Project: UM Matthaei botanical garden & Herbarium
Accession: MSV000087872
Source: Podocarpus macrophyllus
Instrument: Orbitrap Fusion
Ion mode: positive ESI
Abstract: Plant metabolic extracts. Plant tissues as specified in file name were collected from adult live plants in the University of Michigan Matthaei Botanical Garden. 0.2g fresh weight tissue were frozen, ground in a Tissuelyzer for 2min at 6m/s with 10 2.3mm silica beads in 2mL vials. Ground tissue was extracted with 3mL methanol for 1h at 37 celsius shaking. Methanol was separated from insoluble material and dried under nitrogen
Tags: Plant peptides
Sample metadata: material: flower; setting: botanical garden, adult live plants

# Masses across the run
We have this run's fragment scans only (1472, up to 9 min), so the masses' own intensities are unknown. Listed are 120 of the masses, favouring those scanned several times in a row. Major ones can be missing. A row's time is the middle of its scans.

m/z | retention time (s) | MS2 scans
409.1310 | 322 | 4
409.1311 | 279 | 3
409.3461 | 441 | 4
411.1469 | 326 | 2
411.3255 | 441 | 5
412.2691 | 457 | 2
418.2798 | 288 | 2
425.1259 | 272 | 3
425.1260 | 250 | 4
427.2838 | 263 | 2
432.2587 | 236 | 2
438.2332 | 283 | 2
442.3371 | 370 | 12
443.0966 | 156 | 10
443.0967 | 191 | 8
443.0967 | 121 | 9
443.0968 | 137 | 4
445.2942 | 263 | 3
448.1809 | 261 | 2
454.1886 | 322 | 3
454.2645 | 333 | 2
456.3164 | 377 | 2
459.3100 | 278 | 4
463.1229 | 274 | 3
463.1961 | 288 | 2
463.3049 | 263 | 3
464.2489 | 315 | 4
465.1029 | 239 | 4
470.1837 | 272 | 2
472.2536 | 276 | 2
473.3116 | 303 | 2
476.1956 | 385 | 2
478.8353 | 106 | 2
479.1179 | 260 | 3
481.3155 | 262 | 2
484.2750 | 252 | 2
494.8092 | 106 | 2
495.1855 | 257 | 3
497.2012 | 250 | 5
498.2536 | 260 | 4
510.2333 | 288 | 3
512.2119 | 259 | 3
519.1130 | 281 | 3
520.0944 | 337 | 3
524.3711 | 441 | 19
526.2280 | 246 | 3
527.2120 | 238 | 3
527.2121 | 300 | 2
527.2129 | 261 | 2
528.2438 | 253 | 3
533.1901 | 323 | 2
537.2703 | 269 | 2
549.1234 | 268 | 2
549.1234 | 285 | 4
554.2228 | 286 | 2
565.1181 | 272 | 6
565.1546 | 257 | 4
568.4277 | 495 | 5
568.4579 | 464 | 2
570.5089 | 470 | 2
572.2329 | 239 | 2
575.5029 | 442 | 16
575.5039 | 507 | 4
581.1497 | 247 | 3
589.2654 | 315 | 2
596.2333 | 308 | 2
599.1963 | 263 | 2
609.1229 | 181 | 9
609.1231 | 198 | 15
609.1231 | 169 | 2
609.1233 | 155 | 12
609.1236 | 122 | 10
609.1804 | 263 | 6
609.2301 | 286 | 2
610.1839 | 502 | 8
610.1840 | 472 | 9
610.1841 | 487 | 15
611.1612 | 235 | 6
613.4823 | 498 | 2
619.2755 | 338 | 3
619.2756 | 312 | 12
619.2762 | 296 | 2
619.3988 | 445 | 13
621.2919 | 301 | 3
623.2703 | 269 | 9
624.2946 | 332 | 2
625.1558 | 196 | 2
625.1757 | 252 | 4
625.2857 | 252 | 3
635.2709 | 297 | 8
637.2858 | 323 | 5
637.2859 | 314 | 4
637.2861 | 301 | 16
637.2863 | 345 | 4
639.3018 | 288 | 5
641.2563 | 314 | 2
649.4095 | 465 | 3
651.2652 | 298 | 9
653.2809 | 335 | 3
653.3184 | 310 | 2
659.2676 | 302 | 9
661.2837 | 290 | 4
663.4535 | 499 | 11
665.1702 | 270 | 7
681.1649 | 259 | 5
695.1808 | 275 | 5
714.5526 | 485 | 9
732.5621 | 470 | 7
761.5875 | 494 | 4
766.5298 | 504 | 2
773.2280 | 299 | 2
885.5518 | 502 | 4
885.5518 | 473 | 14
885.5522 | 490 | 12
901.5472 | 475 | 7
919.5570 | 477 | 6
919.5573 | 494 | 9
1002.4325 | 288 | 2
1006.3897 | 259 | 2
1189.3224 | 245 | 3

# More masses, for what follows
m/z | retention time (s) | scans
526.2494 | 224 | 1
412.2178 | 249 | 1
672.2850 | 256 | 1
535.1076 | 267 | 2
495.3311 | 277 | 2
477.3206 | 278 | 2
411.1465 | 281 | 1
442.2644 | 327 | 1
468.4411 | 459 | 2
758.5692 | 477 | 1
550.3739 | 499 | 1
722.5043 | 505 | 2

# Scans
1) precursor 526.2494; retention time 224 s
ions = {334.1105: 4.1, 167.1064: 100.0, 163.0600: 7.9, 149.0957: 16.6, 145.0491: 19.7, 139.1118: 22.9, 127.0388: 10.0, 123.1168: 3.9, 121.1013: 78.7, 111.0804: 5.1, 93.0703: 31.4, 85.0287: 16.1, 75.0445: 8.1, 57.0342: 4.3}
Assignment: [M+NH4]+ of C22H36O13; a weak lead is CC(=CCOC1OC(CO)C(O)C(O)C1O)CCC=C(C)C(=O)OC1OC(CO)C(O)C(O)C1O or something close to it. (p = 0.51).
Assigned peaks: m/z 57.0342 C3H5O+; m/z 75.0445 C3H7O2+; m/z 85.0287 C4H5O2+; m/z 93.0703 C7H9+; m/z 111.0804 C7H11O+; m/z 121.1013 C9H13+; m/z 127.0388 C6H7O3+; m/z 139.1118 C9H15O+; m/z 145.0491 C6H9O4+; m/z 149.0957 C10H13O+; m/z 163.0600 C6H11O5+; m/z 167.1064 C10H15O2+
Chance of each structure for C22H36O13 [M+NH4]+: CC(=CCOC1OC(CO)C(O)C(O)C1O)CCC=C(C)C(=O)OC1OC(CO)C(O)C(O)C1O, p=0.20; 6-O-Oleuropeoylsucrose, CC(C)(O)C1CC=C(C(=O)OCC2OC(OC3(CO)OC(CO)C(O)C3O)C(O)C(O)C2O)CC1, p=0.03; not listed, p=0.77

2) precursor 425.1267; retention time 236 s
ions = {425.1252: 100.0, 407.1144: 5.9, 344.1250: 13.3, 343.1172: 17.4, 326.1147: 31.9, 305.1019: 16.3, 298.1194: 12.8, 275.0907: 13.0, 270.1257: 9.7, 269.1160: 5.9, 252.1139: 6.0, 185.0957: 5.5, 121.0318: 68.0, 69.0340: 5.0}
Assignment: [M+H]+ of C20H24O8S; a weak lead is C[S+]([O-])CC(C)(O)C1OC(=O)C=C2C3(C)C4OC4CC4(C)C(=O)OC(C43)C3OC231 or something close to it. (p = 0.52). Likely class: Naphthopyrans.
Assigned peaks: m/z 69.0340 C4H5O+; m/z 121.0318 C4H9O2S+; m/z 185.0957 C13H13O+; m/z 270.1257 C17H18O3+•; m/z 275.0907 C15H15O5+; m/z 298.1194 C18H18O4+•; m/z 305.1019 C16H17O6+; m/z 326.1147 C19H18O5+•; m/z 343.1172 C19H19O6+; m/z 344.1250 C19H20O6+•; m/z 425.1252 C20H25O8S+ precursor

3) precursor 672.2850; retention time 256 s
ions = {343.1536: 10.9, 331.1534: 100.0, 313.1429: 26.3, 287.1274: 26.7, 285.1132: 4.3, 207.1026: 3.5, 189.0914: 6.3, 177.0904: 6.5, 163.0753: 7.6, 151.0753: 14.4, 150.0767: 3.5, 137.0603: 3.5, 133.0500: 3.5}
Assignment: [M+NH4]+ of C31H42O15; a weak lead is COc1cc(C2Oc3c(OC)cc(CCCO)cc3C2COC2OC(COC3OCC(O)(CO)C3O)C(O)C(O)C2O)ccc1O or something close to it. (p = 0.52). Likely class: 2-arylbenzofuran flavonoids.
Assigned peaks: m/z 151.0753 C9H11O2+; m/z 163.0753 C10H11O2+; m/z 177.0904 C11H13O2+; m/z 189.0914 C12H13O2+; m/z 287.1274 C17H19O4+; m/z 313.1429 C19H21O4+; m/z 331.1534 C19H23O5+; m/z 343.1536 C20H23O5+
Chance of each structure for C31H42O15 [M+NH4]+: COc1cc(C2Oc3c(OC)cc(CCCO)cc3C2COC2OC(COC3OCC(O)(CO)C3O)C(O)C(O)C2O)ccc1O, p=0.14; COc1cc(C2Oc3c(OC)cc(CCCO)cc3C2CO)ccc1OC1OC(COC2OCC(O)(CO)C2O)C(O)C(O)C1O, p=0.04; not listed, p=0.82

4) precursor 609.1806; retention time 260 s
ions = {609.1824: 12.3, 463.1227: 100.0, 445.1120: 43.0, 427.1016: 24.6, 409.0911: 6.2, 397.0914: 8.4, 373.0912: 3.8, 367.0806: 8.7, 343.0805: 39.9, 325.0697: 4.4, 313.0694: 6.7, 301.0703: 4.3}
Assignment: [M+H]+ of C28H32O15; a weak lead is COc1cc(-c2cc(=O)c3c(O)c(C4OC(CO)C(O)C(O)C4OC4OC(C)C(O)C(O)C4O)c(O)cc3o2)ccc1O or something close to it. (p = 0.52).
Assigned peaks: m/z 301.0703 C16H13O6+; m/z 325.0697 C18H13O6+; m/z 343.0805 C18H15O7+; m/z 367.0806 C20H15O7+; m/z 397.0914 C21H17O8+; m/z 427.1016 C22H19O9+; m/z 445.1120 C22H21O10+; m/z 463.1227 C22H23O11+; m/z 609.1824 C28H33O15+ precursor

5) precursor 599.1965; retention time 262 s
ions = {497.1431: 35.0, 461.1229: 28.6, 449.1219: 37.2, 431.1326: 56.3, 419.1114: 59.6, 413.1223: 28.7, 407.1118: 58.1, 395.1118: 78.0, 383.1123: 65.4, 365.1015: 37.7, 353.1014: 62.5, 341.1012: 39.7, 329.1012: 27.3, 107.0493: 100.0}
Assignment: Likely Phloretin + C-Hex, C-Hex, O=C(CCc1ccc(O)cc1)c1c(O)c(C2OC(CO)C(O)C(O)C2O)c(O)c(C2OC(CO)C(O)C(O)C2O)c1O (C27H34O15, [M+H]+). (p = 0.75). Likely class: Linear 1,3-diarylpropanoids.
Assigned peaks: m/z 107.0493 C7H7O+ hydroxybenzyl; m/z 329.1012 C18H17O6+; m/z 341.1012 C19H17O6+; m/z 419.1114 C24H19O7+; m/z 431.1326 C22H23O9+; m/z 449.1219 C25H21O8+; m/z 497.1431 C26H25O10+
Chance of each structure for C27H34O15 [M+H]+: Phloretin + C-Hex, C-Hex, O=C(CCc1ccc(O)cc1)c1c(O)c(C2OC(CO)C(O)C(O)C2O)c(O)c(C2OC(CO)C(O)C(O)C2O)c1O, p=0.75; O=C(CCc1cc(C2OC(CO)C(O)C(O)C2O)c(O)c(C2OC(CO)C(O)C(O)C2O)c1)c1c(O)cc(O)cc1O, p=0.04; not listed, p=0.21

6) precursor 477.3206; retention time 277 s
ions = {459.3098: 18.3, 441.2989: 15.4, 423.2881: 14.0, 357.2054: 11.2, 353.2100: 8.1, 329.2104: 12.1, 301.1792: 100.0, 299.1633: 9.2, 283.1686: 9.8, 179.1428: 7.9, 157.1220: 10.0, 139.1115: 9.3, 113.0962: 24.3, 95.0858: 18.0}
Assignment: [M+H-H2O]+ of Makisteron-A (C28H46O7); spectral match. CC(CC(O)C(C)(O)C1CCC2(O)C3=CC(=O)C4CC(O)C(O)CC4(C)C3CCC12C)C(C)(C)O Regioisomers cannot be ruled out by MS2. (Lipids and lipid-like molecules > Steroids and steroid derivatives).
Assigned peaks: m/z 95.0858 C7H11+; m/z 113.0962 C7H13O+; m/z 139.1115 C9H15O+; m/z 157.1220 C9H17O2+; m/z 301.1792 C19H25O3+; m/z 329.2104 C21H29O3+; m/z 423.2881 C28H39O3+ loss of 3 H2O; m/z 441.2989 C28H41O4+ loss of 2 H2O

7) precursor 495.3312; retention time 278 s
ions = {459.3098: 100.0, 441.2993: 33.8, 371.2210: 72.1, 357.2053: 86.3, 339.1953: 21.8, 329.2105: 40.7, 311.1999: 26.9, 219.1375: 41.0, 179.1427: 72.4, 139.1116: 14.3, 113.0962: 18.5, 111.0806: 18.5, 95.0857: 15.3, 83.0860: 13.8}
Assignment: Appears at about the same time as scan 6, and the two masses fit one molecule, C28H46O7, as [M+H-H2O]+ there and [M+H]+ here. Going by this scan only: [M+H]+ of C28H46O7; best candidate, uncertain: CC(CC(O)C(C)(O)C1CCC2(O)C3=C(CCC12C)C1(C)CC(O)C(O)CC1C(=O)C3)C(C)(C)O. (p = 0.57). Likely class: Steroids and steroid derivatives.
Assigned peaks: m/z 83.0860 C6H11+; m/z 95.0857 C7H11+; m/z 111.0806 C7H11O+; m/z 113.0962 C7H13O+; m/z 139.1116 C9H15O+; m/z 179.1427 C12H19O+; m/z 219.1375 C14H19O2+; m/z 441.2993 C28H41O4+ loss of 3 H2O; m/z 459.3098 C28H43O5+ loss of 2 H2O
Chance of each structure for C28H46O7 [M+H]+: CC(CC(O)C(C)(O)C1CCC2(O)C3=C(CCC12C)C1(C)CC(O)C(O)CC1C(=O)C3)C(C)(C)O, p=0.57; Panuosterone, CC(C)C(C)(O)CC(O)C(C)(O)C1CCC2(O)C3=CC(=O)C4CC(O)C(O)CC4(C)C3CCC12C, p=0.20; makisterone B, CC(CO)C(C)CC(O)C(C)(O)C1CCC2(O)C3=CC(=O)C4CC(O)C(O)CC4(C)C3CCC12C, p=0.09; CC(CO)CC(C)C(O)C(C)(O)C1CCC2(O)C3=CC(=O)C4CC(O)C(O)CC4(C)C3CCC12C, p=0.04; not listed, p=0.10

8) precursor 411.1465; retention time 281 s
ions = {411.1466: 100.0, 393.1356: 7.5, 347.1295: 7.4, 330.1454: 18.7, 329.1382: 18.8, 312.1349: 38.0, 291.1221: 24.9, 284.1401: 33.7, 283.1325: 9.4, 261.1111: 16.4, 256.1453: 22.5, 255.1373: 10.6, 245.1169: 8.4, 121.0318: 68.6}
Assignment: [M+H]+ of C20H26O7S; a weak lead is C[S+]([O-])CC(C)(O)C1OC(=O)C=C2C3(C)CCCC4(C)C(=O)OC(C43)C3OC231 or something close to it. (p = 0.51).
Assigned peaks: m/z 121.0318 C4H9O2S+; m/z 245.1169 C15H17O3+; m/z 255.1373 C17H19O2+; m/z 256.1453 C17H20O2+•; m/z 261.1111 C15H17O4+; m/z 283.1325 C18H19O3+; m/z 284.1401 C18H20O3+•; m/z 291.1221 C16H19O5+; m/z 312.1349 C19H20O4+•; m/z 329.1382 C19H21O5+; m/z 330.1454 C19H22O5+•; m/z 393.1356 C20H25O6S+ loss of H2O; m/z 411.1466 C20H27O7S+ precursor
Chance of each structure for C20H26O7S [M+H]+: C[S+]([O-])CC(C)(O)C1OC(=O)C=C2C3(C)CCCC4(C)C(=O)OC(C43)C3OC231, p=0.29; not listed, p=0.71

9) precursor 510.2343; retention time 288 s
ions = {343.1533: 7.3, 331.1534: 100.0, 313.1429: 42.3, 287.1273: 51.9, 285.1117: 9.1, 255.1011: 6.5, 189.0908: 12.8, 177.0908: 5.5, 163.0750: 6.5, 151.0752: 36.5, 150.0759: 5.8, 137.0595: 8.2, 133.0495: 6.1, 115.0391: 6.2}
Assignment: [M+NH4]+ of C25H32O10; a weak lead is COc1cc(C2Oc3c(OC)cc(CCCO)cc3C2COC2OCC(O)C(O)C2O)ccc1O or something close to it. (p = 0.52). Likely class: 2-arylbenzofuran flavonoids.
Assigned peaks: m/z 115.0391 C5H7O3+; m/z 133.0495 C5H9O4+; m/z 137.0595 C8H9O2+; m/z 150.0759 C5H12NO4+; m/z 151.0752 C9H11O2+; m/z 163.0750 C10H11O2+; m/z 177.0908 C11H13O2+; m/z 189.0908 C12H13O2+; m/z 255.1011 C16H15O3+; m/z 285.1117 C17H17O4+; m/z 287.1273 C17H19O4+; m/z 313.1429 C19H21O4+; m/z 331.1534 C19H23O5+; m/z 343.1533 C20H23O5+
Chance of each structure for C25H32O10 [M+NH4]+: COc1cc(C2Oc3c(OC)cc(CCCO)cc3C2COC2OCC(O)C(O)C2O)ccc1O, p=0.09; COc1cc(C2Oc3c(OC)cc(CCCO)cc3C2COC2OC(CO)C(O)C2O)ccc1O, p=0.03; not listed, p=0.88

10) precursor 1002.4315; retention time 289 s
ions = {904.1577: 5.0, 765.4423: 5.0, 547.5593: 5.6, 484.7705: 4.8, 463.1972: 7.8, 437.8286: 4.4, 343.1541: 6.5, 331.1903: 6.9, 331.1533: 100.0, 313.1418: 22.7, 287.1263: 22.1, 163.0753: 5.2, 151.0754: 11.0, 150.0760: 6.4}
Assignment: Appears at about the same time as scan 9, and the two masses fit one molecule, C25H32O10, as [M+NH4]+ there and [2M+NH4]+ here. Going by this scan only: Likely Massonianoside B, COc1cc(C2Oc3c(O)cc(CCCO)cc3C2CO)ccc1OC1OC(C)C(O)C(O)C1O or a close isomer (C25H32O10, [2M+NH4]+). Another ion of the same compound would help confirm this. (p = 0.78).
Assigned peaks: m/z 150.0760 C5H12NO4+; m/z 151.0754 C9H11O2+; m/z 163.0753 C10H11O2+; m/z 331.1533 C19H23O5+; m/z 331.1903 C20H27O4+; m/z 343.1541 C20H23O5+; m/z 463.1972 C24H31O9+

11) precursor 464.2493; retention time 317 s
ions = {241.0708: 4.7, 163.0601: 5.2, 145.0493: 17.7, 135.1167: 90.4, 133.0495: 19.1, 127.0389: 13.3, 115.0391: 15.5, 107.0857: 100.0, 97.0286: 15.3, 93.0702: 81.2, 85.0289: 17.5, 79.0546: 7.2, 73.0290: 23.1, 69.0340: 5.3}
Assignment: CC1(C)C2CC=C(COC3OC(COC4OCC(O)(CO)C4O)C(O)C(O)C3O)C1C2 or a close isomer (C21H34O10, [M+NH4]+). (p = 0.97). Likely class: Prenol lipids.
Assigned peaks: m/z 69.0340 C4H5O+; m/z 73.0290 C3H5O2+; m/z 79.0546 C6H7+; m/z 85.0289 C4H5O2+; m/z 93.0702 C7H9+; m/z 97.0286 C5H5O2+; m/z 107.0857 C8H11+; m/z 115.0391 C5H7O3+; m/z 127.0389 C6H7O3+; m/z 133.0495 C5H9O4+; m/z 135.1167 C10H15+; m/z 145.0493 C6H9O4+; m/z 163.0601 C6H11O5+; m/z 241.0708 C11H13O6+
Chance of each structure for C21H34O10 [M+NH4]+: CC1(C)C2CC=C(COC3OC(COC4OC(CO)C(O)C4O)C(O)C(O)C3O)C1C2, p=0.09; CC1(C)C2CC=C(COC3OC(COC4OCC(O)(CO)C4O)C(O)C(O)C3O)C1C2, p=0.09; CC1(C)C2C=C(COC3OC(COC4OCC(O)(CO)C4O)C(O)C(O)C3O)CC1C2, p=0.08; CC1(C)C2CC=C(COC3OC(COC4OCC(O)C(O)C4O)C(O)C(O)C3O)C1C2, p=0.05; not listed, p=0.69

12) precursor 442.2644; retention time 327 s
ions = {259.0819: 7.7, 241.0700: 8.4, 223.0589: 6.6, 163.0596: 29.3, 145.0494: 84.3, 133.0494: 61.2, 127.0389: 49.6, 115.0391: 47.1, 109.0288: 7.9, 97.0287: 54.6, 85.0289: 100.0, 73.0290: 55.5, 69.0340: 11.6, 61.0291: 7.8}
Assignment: [M+NH4]+ of 2-octoxy-6-[[(2S,3R,4S,5R)-3,4,5-trihydroxyoxan-2-yl]oxymethyl]oxane-3,4,5-triol (C19H36O10); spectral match. CCCCCCCCOC1OC(COC2OCC(O)C(O)C2O)C(O)C(O)C1O Regioisomers cannot be ruled out by MS2. Class: Lipids and lipid-like molecules > Fatty Acyls.
Assigned peaks: m/z 61.0291 C2H5O2+; m/z 69.0340 C4H5O+; m/z 73.0290 C3H5O2+; m/z 85.0289 C4H5O2+; m/z 97.0287 C5H5O2+; m/z 109.0288 C6H5O2+; m/z 115.0391 C5H7O3+; m/z 127.0389 C6H7O3+; m/z 133.0494 C5H9O4+; m/z 145.0494 C6H9O4+; m/z 163.0596 C6H11O5+; m/z 241.0700 C11H13O6+

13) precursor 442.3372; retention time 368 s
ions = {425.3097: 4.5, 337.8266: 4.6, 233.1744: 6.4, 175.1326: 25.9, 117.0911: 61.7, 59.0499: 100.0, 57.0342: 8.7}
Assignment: Likely PPG (7), CC(O)COC(C)COC(C)COC(C)COC(C)COC(C)COC(C)CO (C21H44O8, [M+NH4]+). (p = 0.86). Likely class: Organooxygen compounds.
Assigned peaks: m/z 57.0342 C3H5O+; m/z 59.0499 C3H7O+; m/z 117.0911 C6H13O2+; m/z 175.1326 C9H19O3+; m/z 233.1744 C12H25O4+; m/z 425.3097 C21H45O8+ loss of NH3
Chance of each structure for C21H44O8 [M+NH4]+: PPG (7), CC(O)COC(C)COC(C)COC(C)COC(C)COC(C)COC(C)CO, p=0.86; CC(O)COCC(C)OCC(C)OCC(C)OCC(C)OCC(C)OCC(C)O, p=0.03; not listed, p=0.11

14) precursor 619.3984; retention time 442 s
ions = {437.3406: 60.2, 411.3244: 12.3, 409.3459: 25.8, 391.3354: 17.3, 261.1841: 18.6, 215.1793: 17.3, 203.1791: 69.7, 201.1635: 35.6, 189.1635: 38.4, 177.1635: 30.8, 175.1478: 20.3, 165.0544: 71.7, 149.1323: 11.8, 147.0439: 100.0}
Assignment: [M+H]+ of C39H54O6; a weak lead is 3-O-cis-Coumaroylmaslinic acid, CC1(C)CCC2(C(=O)O)CCC3(C)C(=CCC4C5(C)CC(O)C(OC(=O)C=Cc6ccc(O)cc6)C(C)(C)C5CCC43C)C2C1 or something close to it. (p = 0.52).
Assigned peaks: m/z 147.0439 C9H7O2+; m/z 149.1323 C11H17+; m/z 165.0544 C9H9O3+; m/z 175.1478 C13H19+; m/z 177.1635 C13H21+; m/z 189.1635 C14H21+; m/z 201.1635 C15H21+; m/z 203.1791 C15H23+; m/z 215.1793 C16H23+; m/z 261.1841 C17H25O2+; m/z 391.3354 C29H43+; m/z 409.3459 C29H45O+; m/z 411.3244 C28H43O2+; m/z 437.3406 C30H45O2+
Chance of each structure for C39H54O6 [M+H]+: 3-O-cis-Coumaroylmaslinic acid, CC1(C)CCC2(C(=O)O)CCC3(C)C(=CCC4C5(C)CC(O)C(OC(=O)C=Cc6ccc(O)cc6)C(C)(C)C5CCC43C)C2C1, p=0.17; CC1CCC2(C(=O)O)CCC3(C)C(=CCC4C5(C)CC(O)C(OC(=O)C=Cc6ccc(O)cc6)C(C)(C)C5CCC43C)C2C1C, p=0.09; not listed, p=0.74

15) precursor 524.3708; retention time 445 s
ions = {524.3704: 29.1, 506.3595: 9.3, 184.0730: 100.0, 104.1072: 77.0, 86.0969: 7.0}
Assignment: Lipid: LPC 18:0 (C26H54NO7P, [M+H]+).
Assigned peaks: m/z 86.0969 C5H12N+; m/z 104.1072 C5H14NO+; m/z 184.0730 C5H15NO4P+; m/z 506.3595 C26H53NO6P+ loss of H2O; m/z 524.3704 C26H55NO7P+ precursor

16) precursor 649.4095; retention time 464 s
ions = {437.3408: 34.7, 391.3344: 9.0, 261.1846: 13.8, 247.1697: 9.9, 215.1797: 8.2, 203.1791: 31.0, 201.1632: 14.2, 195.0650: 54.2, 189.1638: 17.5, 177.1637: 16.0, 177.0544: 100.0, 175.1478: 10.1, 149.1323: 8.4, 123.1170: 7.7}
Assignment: [M+H]+ of C40H56O7; a weak lead is Eucalyptolic acid, COc1cc(C=CC(=O)OC2C(O)CC3(C)C(CCC4(C)C3CC=C3C5CC(C)(C)CCC5(C(=O)O)CCC34C)C2(C)C)ccc1O or something close to it. (p = 0.52). Likely class: Prenol lipids.
Assigned peaks: m/z 123.1170 C9H15+; m/z 149.1323 C11H17+; m/z 175.1478 C13H19+; m/z 177.0544 C10H9O3+; m/z 177.1637 C13H21+; m/z 189.1638 C14H21+; m/z 195.0650 C10H11O4+; m/z 201.1632 C15H21+; m/z 203.1791 C15H23+; m/z 215.1797 C16H23+; m/z 247.1697 C16H23O2+; m/z 261.1846 C17H25O2+; m/z 437.3408 C30H45O2+

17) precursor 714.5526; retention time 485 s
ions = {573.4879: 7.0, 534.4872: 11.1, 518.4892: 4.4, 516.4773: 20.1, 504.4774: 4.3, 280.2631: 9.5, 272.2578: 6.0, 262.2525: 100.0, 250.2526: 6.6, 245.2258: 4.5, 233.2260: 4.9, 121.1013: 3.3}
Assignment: Tentatively the lipid HexCer 34:2;O3 (C40H75NO9, [M+H]+). (p = 0.63).
Assigned peaks: m/z 233.2260 C17H29+; m/z 245.2258 C18H29+; m/z 250.2526 C17H32N+; m/z 262.2525 C18H32N+; m/z 272.2578 C16H34NO2+; m/z 280.2631 C18H34NO+; m/z 504.4774 C33H62NO2+; m/z 516.4773 C34H62NO2+; m/z 534.4872 C34H64NO3+; m/z 573.4879 C37H65O4+

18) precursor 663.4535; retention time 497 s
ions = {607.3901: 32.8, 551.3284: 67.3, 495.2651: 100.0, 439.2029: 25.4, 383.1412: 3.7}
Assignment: Tris(2,4-di-tert-butylphenyl)phosphate, C42H63O4P, [M+H]+, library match (level 2). SMILES CC(C)(C)c1ccc(OP(=O)(Oc2ccc(C(C)(C)C)cc2C(C)(C)C)Oc2ccc(C(C)(C)C)cc2C(C)(C)C)c(C(C)(C)C)c1. Class: Organic acids and derivatives > Organic phosphoric acids and derivatives.
Assigned peaks: m/z 383.1412 C22H24O4P+; m/z 439.2029 C26H32O4P+; m/z 495.2651 C30H40O4P+; m/z 551.3284 C34H48O4P+; m/z 607.3901 C38H56O4P+ loss of C4H8

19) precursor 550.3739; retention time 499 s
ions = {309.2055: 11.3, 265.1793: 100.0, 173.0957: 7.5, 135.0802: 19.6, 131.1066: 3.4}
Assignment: [M+NH4]+ of C31H48O7; best candidate, uncertain: CCCCOCCOCC(O)COc1ccc(C(C)(C)c2ccc(OCC(O)COCCCC)cc2)cc1. (p = 0.65). Likely class: Benzene and substituted derivatives.
Assigned peaks: m/z 135.0802 C9H11O+; m/z 173.0957 C12H13O+; m/z 265.1793 C16H25O3+; m/z 309.2055 C18H29O4+
Chance of each structure for C31H48O7 [M+NH4]+: CCCCOCCOCC(O)COc1ccc(C(C)(C)c2ccc(OCC(O)COCCCC)cc2)cc1, p=0.65; CC(C)COCCOCC(O)COc1ccc(C(C)(C)c2ccc(OCC(O)COCC(C)C)cc2)cc1 (in silico), p=0.03; not listed, p=0.32

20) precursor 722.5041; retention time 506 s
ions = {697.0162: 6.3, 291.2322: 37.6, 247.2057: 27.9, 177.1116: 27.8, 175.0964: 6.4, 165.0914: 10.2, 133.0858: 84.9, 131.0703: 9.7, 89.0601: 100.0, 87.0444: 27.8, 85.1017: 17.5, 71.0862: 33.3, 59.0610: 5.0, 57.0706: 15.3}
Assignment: [M+NH4]+ of C37H68O12; a weak lead is CCCCCCCCCc1ccc(OCCOCCOCCOCCOCCOCCOCCOCCOCCOCCOCCO)cc1 or something close to it. (p = 0.52). Likely class: Phenol ethers.
Assigned peaks: m/z 57.0706 C4H9+; m/z 71.0862 C5H11+; m/z 85.1017 C6H13+; m/z 87.0444 C4H7O2+; m/z 89.0601 C4H9O2+; m/z 131.0703 C6H11O3+; m/z 133.0858 C6H13O3+; m/z 165.0914 C10H13O2+; m/z 175.0964 C8H15O4+; m/z 177.1116 C8H17O4+; m/z 247.2057 C17H27O+; m/z 291.2322 C19H31O2+
Chance of each structure for C37H68O12 [M+NH4]+: CCCCCCCCCc1ccc(OCCOCCOCCOCCOCCOCCOCCOCCOCCOCCOCCO)cc1, p=0.37; CCCCCCC(C)(C)c1ccc(OCCOCCOCCOCCOCCOCCOCCOCCOCCOCCOCCO)cc1, p=0.11; CCC(C)CCC(CC)c1ccc(OCCOCCOCCOCCOCCOCCOCCOCCOCCOCCOCCO)cc1, p=0.06; not listed, p=0.46

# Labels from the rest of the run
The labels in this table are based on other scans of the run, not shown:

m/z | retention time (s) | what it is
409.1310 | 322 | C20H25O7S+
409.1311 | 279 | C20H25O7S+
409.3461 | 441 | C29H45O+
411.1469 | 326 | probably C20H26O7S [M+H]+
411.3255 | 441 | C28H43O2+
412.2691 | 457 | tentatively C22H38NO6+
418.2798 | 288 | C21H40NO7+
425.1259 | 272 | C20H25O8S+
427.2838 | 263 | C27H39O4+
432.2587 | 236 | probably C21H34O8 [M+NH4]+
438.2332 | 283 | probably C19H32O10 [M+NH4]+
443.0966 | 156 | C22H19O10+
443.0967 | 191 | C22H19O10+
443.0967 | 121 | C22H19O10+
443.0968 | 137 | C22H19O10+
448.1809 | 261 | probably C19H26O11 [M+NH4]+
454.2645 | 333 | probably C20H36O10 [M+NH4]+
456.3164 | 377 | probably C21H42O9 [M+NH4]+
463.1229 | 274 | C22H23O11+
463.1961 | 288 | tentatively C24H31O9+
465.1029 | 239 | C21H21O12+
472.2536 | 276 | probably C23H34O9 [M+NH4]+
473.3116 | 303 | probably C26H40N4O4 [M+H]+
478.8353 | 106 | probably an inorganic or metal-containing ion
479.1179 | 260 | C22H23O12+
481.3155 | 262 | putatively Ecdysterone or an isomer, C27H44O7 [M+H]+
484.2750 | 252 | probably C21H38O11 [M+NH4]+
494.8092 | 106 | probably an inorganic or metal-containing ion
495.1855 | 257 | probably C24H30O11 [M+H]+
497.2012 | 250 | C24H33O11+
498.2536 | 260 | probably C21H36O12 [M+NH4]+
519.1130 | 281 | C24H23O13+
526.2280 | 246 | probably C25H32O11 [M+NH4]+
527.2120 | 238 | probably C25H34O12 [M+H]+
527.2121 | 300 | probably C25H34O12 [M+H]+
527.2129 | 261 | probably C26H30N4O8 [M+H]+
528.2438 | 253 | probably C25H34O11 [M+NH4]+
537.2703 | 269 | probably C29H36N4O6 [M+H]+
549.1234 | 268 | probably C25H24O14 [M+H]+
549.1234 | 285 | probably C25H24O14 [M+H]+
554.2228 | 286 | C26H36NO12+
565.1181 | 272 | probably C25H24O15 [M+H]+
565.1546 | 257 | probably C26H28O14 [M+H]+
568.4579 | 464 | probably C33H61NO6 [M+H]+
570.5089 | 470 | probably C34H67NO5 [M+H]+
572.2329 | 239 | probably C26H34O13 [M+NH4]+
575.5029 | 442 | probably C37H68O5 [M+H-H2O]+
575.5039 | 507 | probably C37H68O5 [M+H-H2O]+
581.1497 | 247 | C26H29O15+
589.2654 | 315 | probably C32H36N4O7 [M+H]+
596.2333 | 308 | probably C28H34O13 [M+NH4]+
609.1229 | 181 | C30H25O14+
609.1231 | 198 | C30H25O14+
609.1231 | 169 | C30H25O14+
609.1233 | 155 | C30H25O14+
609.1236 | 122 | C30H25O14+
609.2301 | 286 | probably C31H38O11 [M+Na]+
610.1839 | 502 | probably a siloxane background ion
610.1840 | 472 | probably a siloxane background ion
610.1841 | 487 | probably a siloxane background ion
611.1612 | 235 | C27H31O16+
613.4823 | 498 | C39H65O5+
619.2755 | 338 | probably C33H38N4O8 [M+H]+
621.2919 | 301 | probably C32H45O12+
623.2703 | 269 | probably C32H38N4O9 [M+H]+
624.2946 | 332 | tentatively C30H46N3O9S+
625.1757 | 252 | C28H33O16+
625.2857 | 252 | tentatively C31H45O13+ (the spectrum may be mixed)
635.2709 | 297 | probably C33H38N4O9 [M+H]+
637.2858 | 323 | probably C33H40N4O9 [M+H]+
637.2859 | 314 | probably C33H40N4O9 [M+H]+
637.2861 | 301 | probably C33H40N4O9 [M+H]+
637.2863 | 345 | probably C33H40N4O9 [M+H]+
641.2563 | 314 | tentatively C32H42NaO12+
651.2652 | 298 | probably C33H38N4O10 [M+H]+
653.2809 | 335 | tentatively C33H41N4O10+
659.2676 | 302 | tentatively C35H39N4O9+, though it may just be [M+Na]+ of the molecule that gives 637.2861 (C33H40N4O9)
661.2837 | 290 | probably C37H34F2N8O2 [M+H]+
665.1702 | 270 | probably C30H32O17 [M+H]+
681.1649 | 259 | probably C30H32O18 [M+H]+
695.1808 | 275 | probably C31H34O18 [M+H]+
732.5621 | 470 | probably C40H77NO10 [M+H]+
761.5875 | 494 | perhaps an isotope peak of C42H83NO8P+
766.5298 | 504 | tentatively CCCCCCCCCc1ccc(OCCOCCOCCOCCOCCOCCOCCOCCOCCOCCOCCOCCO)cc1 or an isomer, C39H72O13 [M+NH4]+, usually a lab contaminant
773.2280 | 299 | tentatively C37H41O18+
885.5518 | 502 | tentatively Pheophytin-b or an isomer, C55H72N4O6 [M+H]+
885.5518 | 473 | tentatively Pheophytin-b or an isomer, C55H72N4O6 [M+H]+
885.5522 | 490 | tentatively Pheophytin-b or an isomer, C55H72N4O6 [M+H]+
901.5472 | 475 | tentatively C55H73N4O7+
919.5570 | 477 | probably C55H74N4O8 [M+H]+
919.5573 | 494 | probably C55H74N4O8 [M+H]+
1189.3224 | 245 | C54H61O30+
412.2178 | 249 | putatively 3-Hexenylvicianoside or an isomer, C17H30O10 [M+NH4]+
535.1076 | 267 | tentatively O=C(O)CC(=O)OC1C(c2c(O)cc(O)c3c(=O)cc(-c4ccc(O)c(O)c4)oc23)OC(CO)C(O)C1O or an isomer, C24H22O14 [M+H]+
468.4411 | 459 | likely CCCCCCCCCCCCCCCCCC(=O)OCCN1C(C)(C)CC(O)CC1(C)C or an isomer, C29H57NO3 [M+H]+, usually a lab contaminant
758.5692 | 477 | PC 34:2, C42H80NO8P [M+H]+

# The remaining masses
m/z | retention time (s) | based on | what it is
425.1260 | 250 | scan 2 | tentatively C[S+]([O-])CC(C)(O)C1OC(=O)C=C2C3(C)C4OC4CC4(C)C(=O)OC(C43)C3OC231 or an isomer, C20H24O8S [M+H]+
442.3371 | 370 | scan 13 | likely PPG (7), C21H44O8 [M+NH4]+, usually a lab contaminant
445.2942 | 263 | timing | probably [M+H-2H2O]+ of the molecule that gives 481.3155 (putatively Ecdysterone or an isomer)
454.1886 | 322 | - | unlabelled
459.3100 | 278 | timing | probably [M+H-2H2O]+ of the molecule that gives 477.3206 (putatively Makisteron-A)
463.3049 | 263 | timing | probably [M+H-H2O]+ of the molecule that gives 481.3155 (putatively Ecdysterone or an isomer)
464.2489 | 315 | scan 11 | CC1(C)C2CC=C(COC3OC(COC4OCC(O)(CO)C4O)C(O)C(O)C3O)C1C2 or an isomer, C21H34O10 [M+NH4]+
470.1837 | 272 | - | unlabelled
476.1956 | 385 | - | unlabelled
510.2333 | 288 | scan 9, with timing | tentatively COc1cc(C2Oc3c(OC)cc(CCCO)cc3C2COC2OCC(O)C(O)C2O)ccc1O or an isomer, C25H32O10 [M+NH4]+, though it may just be [M+NH4]+ of the molecule that gives 1002.4325 (likely Massonianoside B or an isomer)
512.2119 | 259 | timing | probably [M+NH4]+ of the molecule that gives 495.1855 (C24H30O11)
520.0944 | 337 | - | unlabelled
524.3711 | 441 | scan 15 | LPC 18:0, C26H54NO7P [M+H]+
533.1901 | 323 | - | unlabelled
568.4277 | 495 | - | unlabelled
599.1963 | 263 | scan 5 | likely Phloretin + C-Hex, C-Hex, C27H34O15 [M+H]+
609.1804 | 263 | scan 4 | tentatively COc1cc(-c2cc(=O)c3c(O)c(C4OC(CO)C(O)C(O)C4OC4OC(C)C(O)C(O)C4O)c(O)cc3o2)ccc1O or an isomer, C28H32O15 [M+H]+
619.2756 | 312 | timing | probably [M+H-H2O]+ of the molecule that gives 637.2859 (C33H40N4O9)
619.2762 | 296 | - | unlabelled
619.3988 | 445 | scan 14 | tentatively 3-O-cis-Coumaroylmaslinic acid or an isomer, C39H54O6 [M+H]+
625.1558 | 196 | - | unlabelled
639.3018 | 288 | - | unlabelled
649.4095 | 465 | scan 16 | tentatively Eucalyptolic acid or an isomer, C40H56O7 [M+H]+
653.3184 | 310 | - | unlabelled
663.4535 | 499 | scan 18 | putatively Tris(2,4-di-tert-butylphenyl)phosphate, C42H63O4P [M+H]+, usually a lab contaminant
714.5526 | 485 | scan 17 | tentatively HexCer 34:2;O3, C40H75NO9 [M+H]+
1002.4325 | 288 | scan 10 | likely Massonianoside B or an isomer, C25H32O10 [2M+NH4]+
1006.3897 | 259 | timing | probably [2M+NH4]+ of the molecule that gives 495.1855 (C24H30O11)
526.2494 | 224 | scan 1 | tentatively CC(=CCOC1OC(CO)C(O)C(O)C1O)CCC=C(C)C(=O)OC1OC(CO)C(O)C(O)C1O or an isomer, C22H36O13 [M+NH4]+
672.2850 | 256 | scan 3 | tentatively COc1cc(C2Oc3c(OC)cc(CCCO)cc3C2COC2OC(COC3OCC(O)(CO)C3O)C(O)C(O)C2O)ccc1O or an isomer, C31H42O15 [M+NH4]+
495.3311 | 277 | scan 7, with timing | tentatively CC(CC(O)C(C)(O)C1CCC2(O)C3=C(CCC12C)C1(C)CC(O)C(O)CC1C(=O)C3)C(C)(C)O, C28H46O7 [M+H]+, though it may just be [M+H]+ of the molecule that gives 477.3206 (putatively Makisteron-A)
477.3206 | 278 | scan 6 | putatively Makisteron-A, C28H46O7 [M+H-H2O]+
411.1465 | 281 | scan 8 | tentatively C[S+]([O-])CC(C)(O)C1OC(=O)C=C2C3(C)CCCC4(C)C(=O)OC(C43)C3OC231 or an isomer, C20H26O7S [M+H]+
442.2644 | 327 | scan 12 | putatively 2-octoxy-6-[[(2S,3R,4S,5R)-3,4,5-trihydroxyoxan-2-yl]oxymethyl]oxane-3,4,5-triol or an isomer, C19H36O10 [M+NH4]+
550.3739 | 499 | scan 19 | tentatively CCCCOCCOCC(O)COc1ccc(C(C)(C)c2ccc(OCC(O)COCCCC)cc2)cc1, C31H48O7 [M+NH4]+, usually a lab contaminant
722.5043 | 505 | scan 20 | tentatively CCCCCCCCCc1ccc(OCCOCCOCCOCCOCCOCCOCCOCCOCCOCCOCCO)cc1 or an isomer, C37H68O12 [M+NH4]+, usually a lab contaminant

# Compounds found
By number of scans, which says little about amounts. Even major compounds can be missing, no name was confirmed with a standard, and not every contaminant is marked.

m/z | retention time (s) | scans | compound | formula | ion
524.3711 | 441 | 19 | LPC 18:0 | C26H54NO7P | [M+H]+
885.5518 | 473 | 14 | tentatively Pheophytin-b or an isomer | C55H72N4O6 | [M+H]+
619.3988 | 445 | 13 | tentatively 3-O-cis-Coumaroylmaslinic acid or an isomer | C39H54O6 | [M+H]+
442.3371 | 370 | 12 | likely PPG (7), usually a lab contaminant | C21H44O8 | [M+NH4]+
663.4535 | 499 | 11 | putatively Tris(2,4-di-tert-butylphenyl)phosphate, usually a lab contaminant | C42H63O4P | [M+H]+
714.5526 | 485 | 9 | tentatively HexCer 34:2;O3 | C40H75NO9 | [M+H]+
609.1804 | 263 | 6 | tentatively COc1cc(-c2cc(=O)c3c(O)c(C4OC(CO)C(O)C(O)C4OC4OC(C)C(O)C(O)C4O)c(O)cc3o2)ccc1O or an isomer | C28H32O15 | [M+H]+
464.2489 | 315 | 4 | CC1(C)C2CC=C(COC3OC(COC4OCC(O)(CO)C4O)C(O)C(O)C3O)C1C2 or an isomer | C21H34O10 | [M+NH4]+
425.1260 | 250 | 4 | tentatively C[S+]([O-])CC(C)(O)C1OC(=O)C=C2C3(C)C4OC4CC4(C)C(=O)OC(C43)C3OC231 or an isomer | C20H24O8S | [M+H]+
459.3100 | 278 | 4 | putatively Makisteron-A | C28H46O7 | probably [M+H-2H2O]+
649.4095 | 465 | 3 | tentatively Eucalyptolic acid or an isomer | C40H56O7 | [M+H]+
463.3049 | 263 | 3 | putatively Ecdysterone or an isomer | C27H44O7 | probably [M+H-H2O]+
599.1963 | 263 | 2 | likely Phloretin + C-Hex, C-Hex | C27H34O15 | [M+H]+
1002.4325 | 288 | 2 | likely Massonianoside B or an isomer | C25H32O10 | [2M+NH4]+
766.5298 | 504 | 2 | tentatively CCCCCCCCCc1ccc(OCCOCCOCCOCCOCCOCCOCCOCCOCCOCCOCCOCCO)cc1 or an isomer, usually a lab contaminant | C39H72O13 | [M+NH4]+
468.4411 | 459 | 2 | likely CCCCCCCCCCCCCCCCCC(=O)OCCN1C(C)(C)CC(O)CC1(C)C or an isomer, usually a lab contaminant | C29H57NO3 | [M+H]+
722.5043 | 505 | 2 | tentatively CCCCCCCCCc1ccc(OCCOCCOCCOCCOCCOCCOCCOCCOCCOCCOCCO)cc1 or an isomer, usually a lab contaminant | C37H68O12 | [M+NH4]+
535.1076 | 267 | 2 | tentatively O=C(O)CC(=O)OC1C(c2c(O)cc(O)c3c(=O)cc(-c4ccc(O)c(O)c4)oc23)OC(CO)C(O)C1O or an isomer | C24H22O14 | [M+H]+
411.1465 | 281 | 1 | tentatively C[S+]([O-])CC(C)(O)C1OC(=O)C=C2C3(C)CCCC4(C)C(=O)OC(C43)C3OC231 or an isomer | C20H26O7S | [M+H]+
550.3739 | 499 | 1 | tentatively CCCCOCCOCC(O)COc1ccc(C(C)(C)c2ccc(OCC(O)COCCCC)cc2)cc1, usually a lab contaminant | C31H48O7 | [M+NH4]+
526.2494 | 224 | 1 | tentatively CC(=CCOC1OC(CO)C(O)C(O)C1O)CCC=C(C)C(=O)OC1OC(CO)C(O)C(O)C1O or an isomer | C22H36O13 | [M+NH4]+
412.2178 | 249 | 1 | putatively 3-Hexenylvicianoside or an isomer | C17H30O10 | [M+NH4]+
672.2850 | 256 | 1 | tentatively COc1cc(C2Oc3c(OC)cc(CCCO)cc3C2COC2OC(COC3OCC(O)(CO)C3O)C(O)C(O)C2O)ccc1O or an isomer | C31H42O15 | [M+NH4]+
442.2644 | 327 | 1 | putatively 2-octoxy-6-[[(2S,3R,4S,5R)-3,4,5-trihydroxyoxan-2-yl]oxymethyl]oxane-3,4,5-triol or an isomer | C19H36O10 | [M+NH4]+
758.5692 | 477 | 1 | PC 34:2 | C42H80NO8P | [M+H]+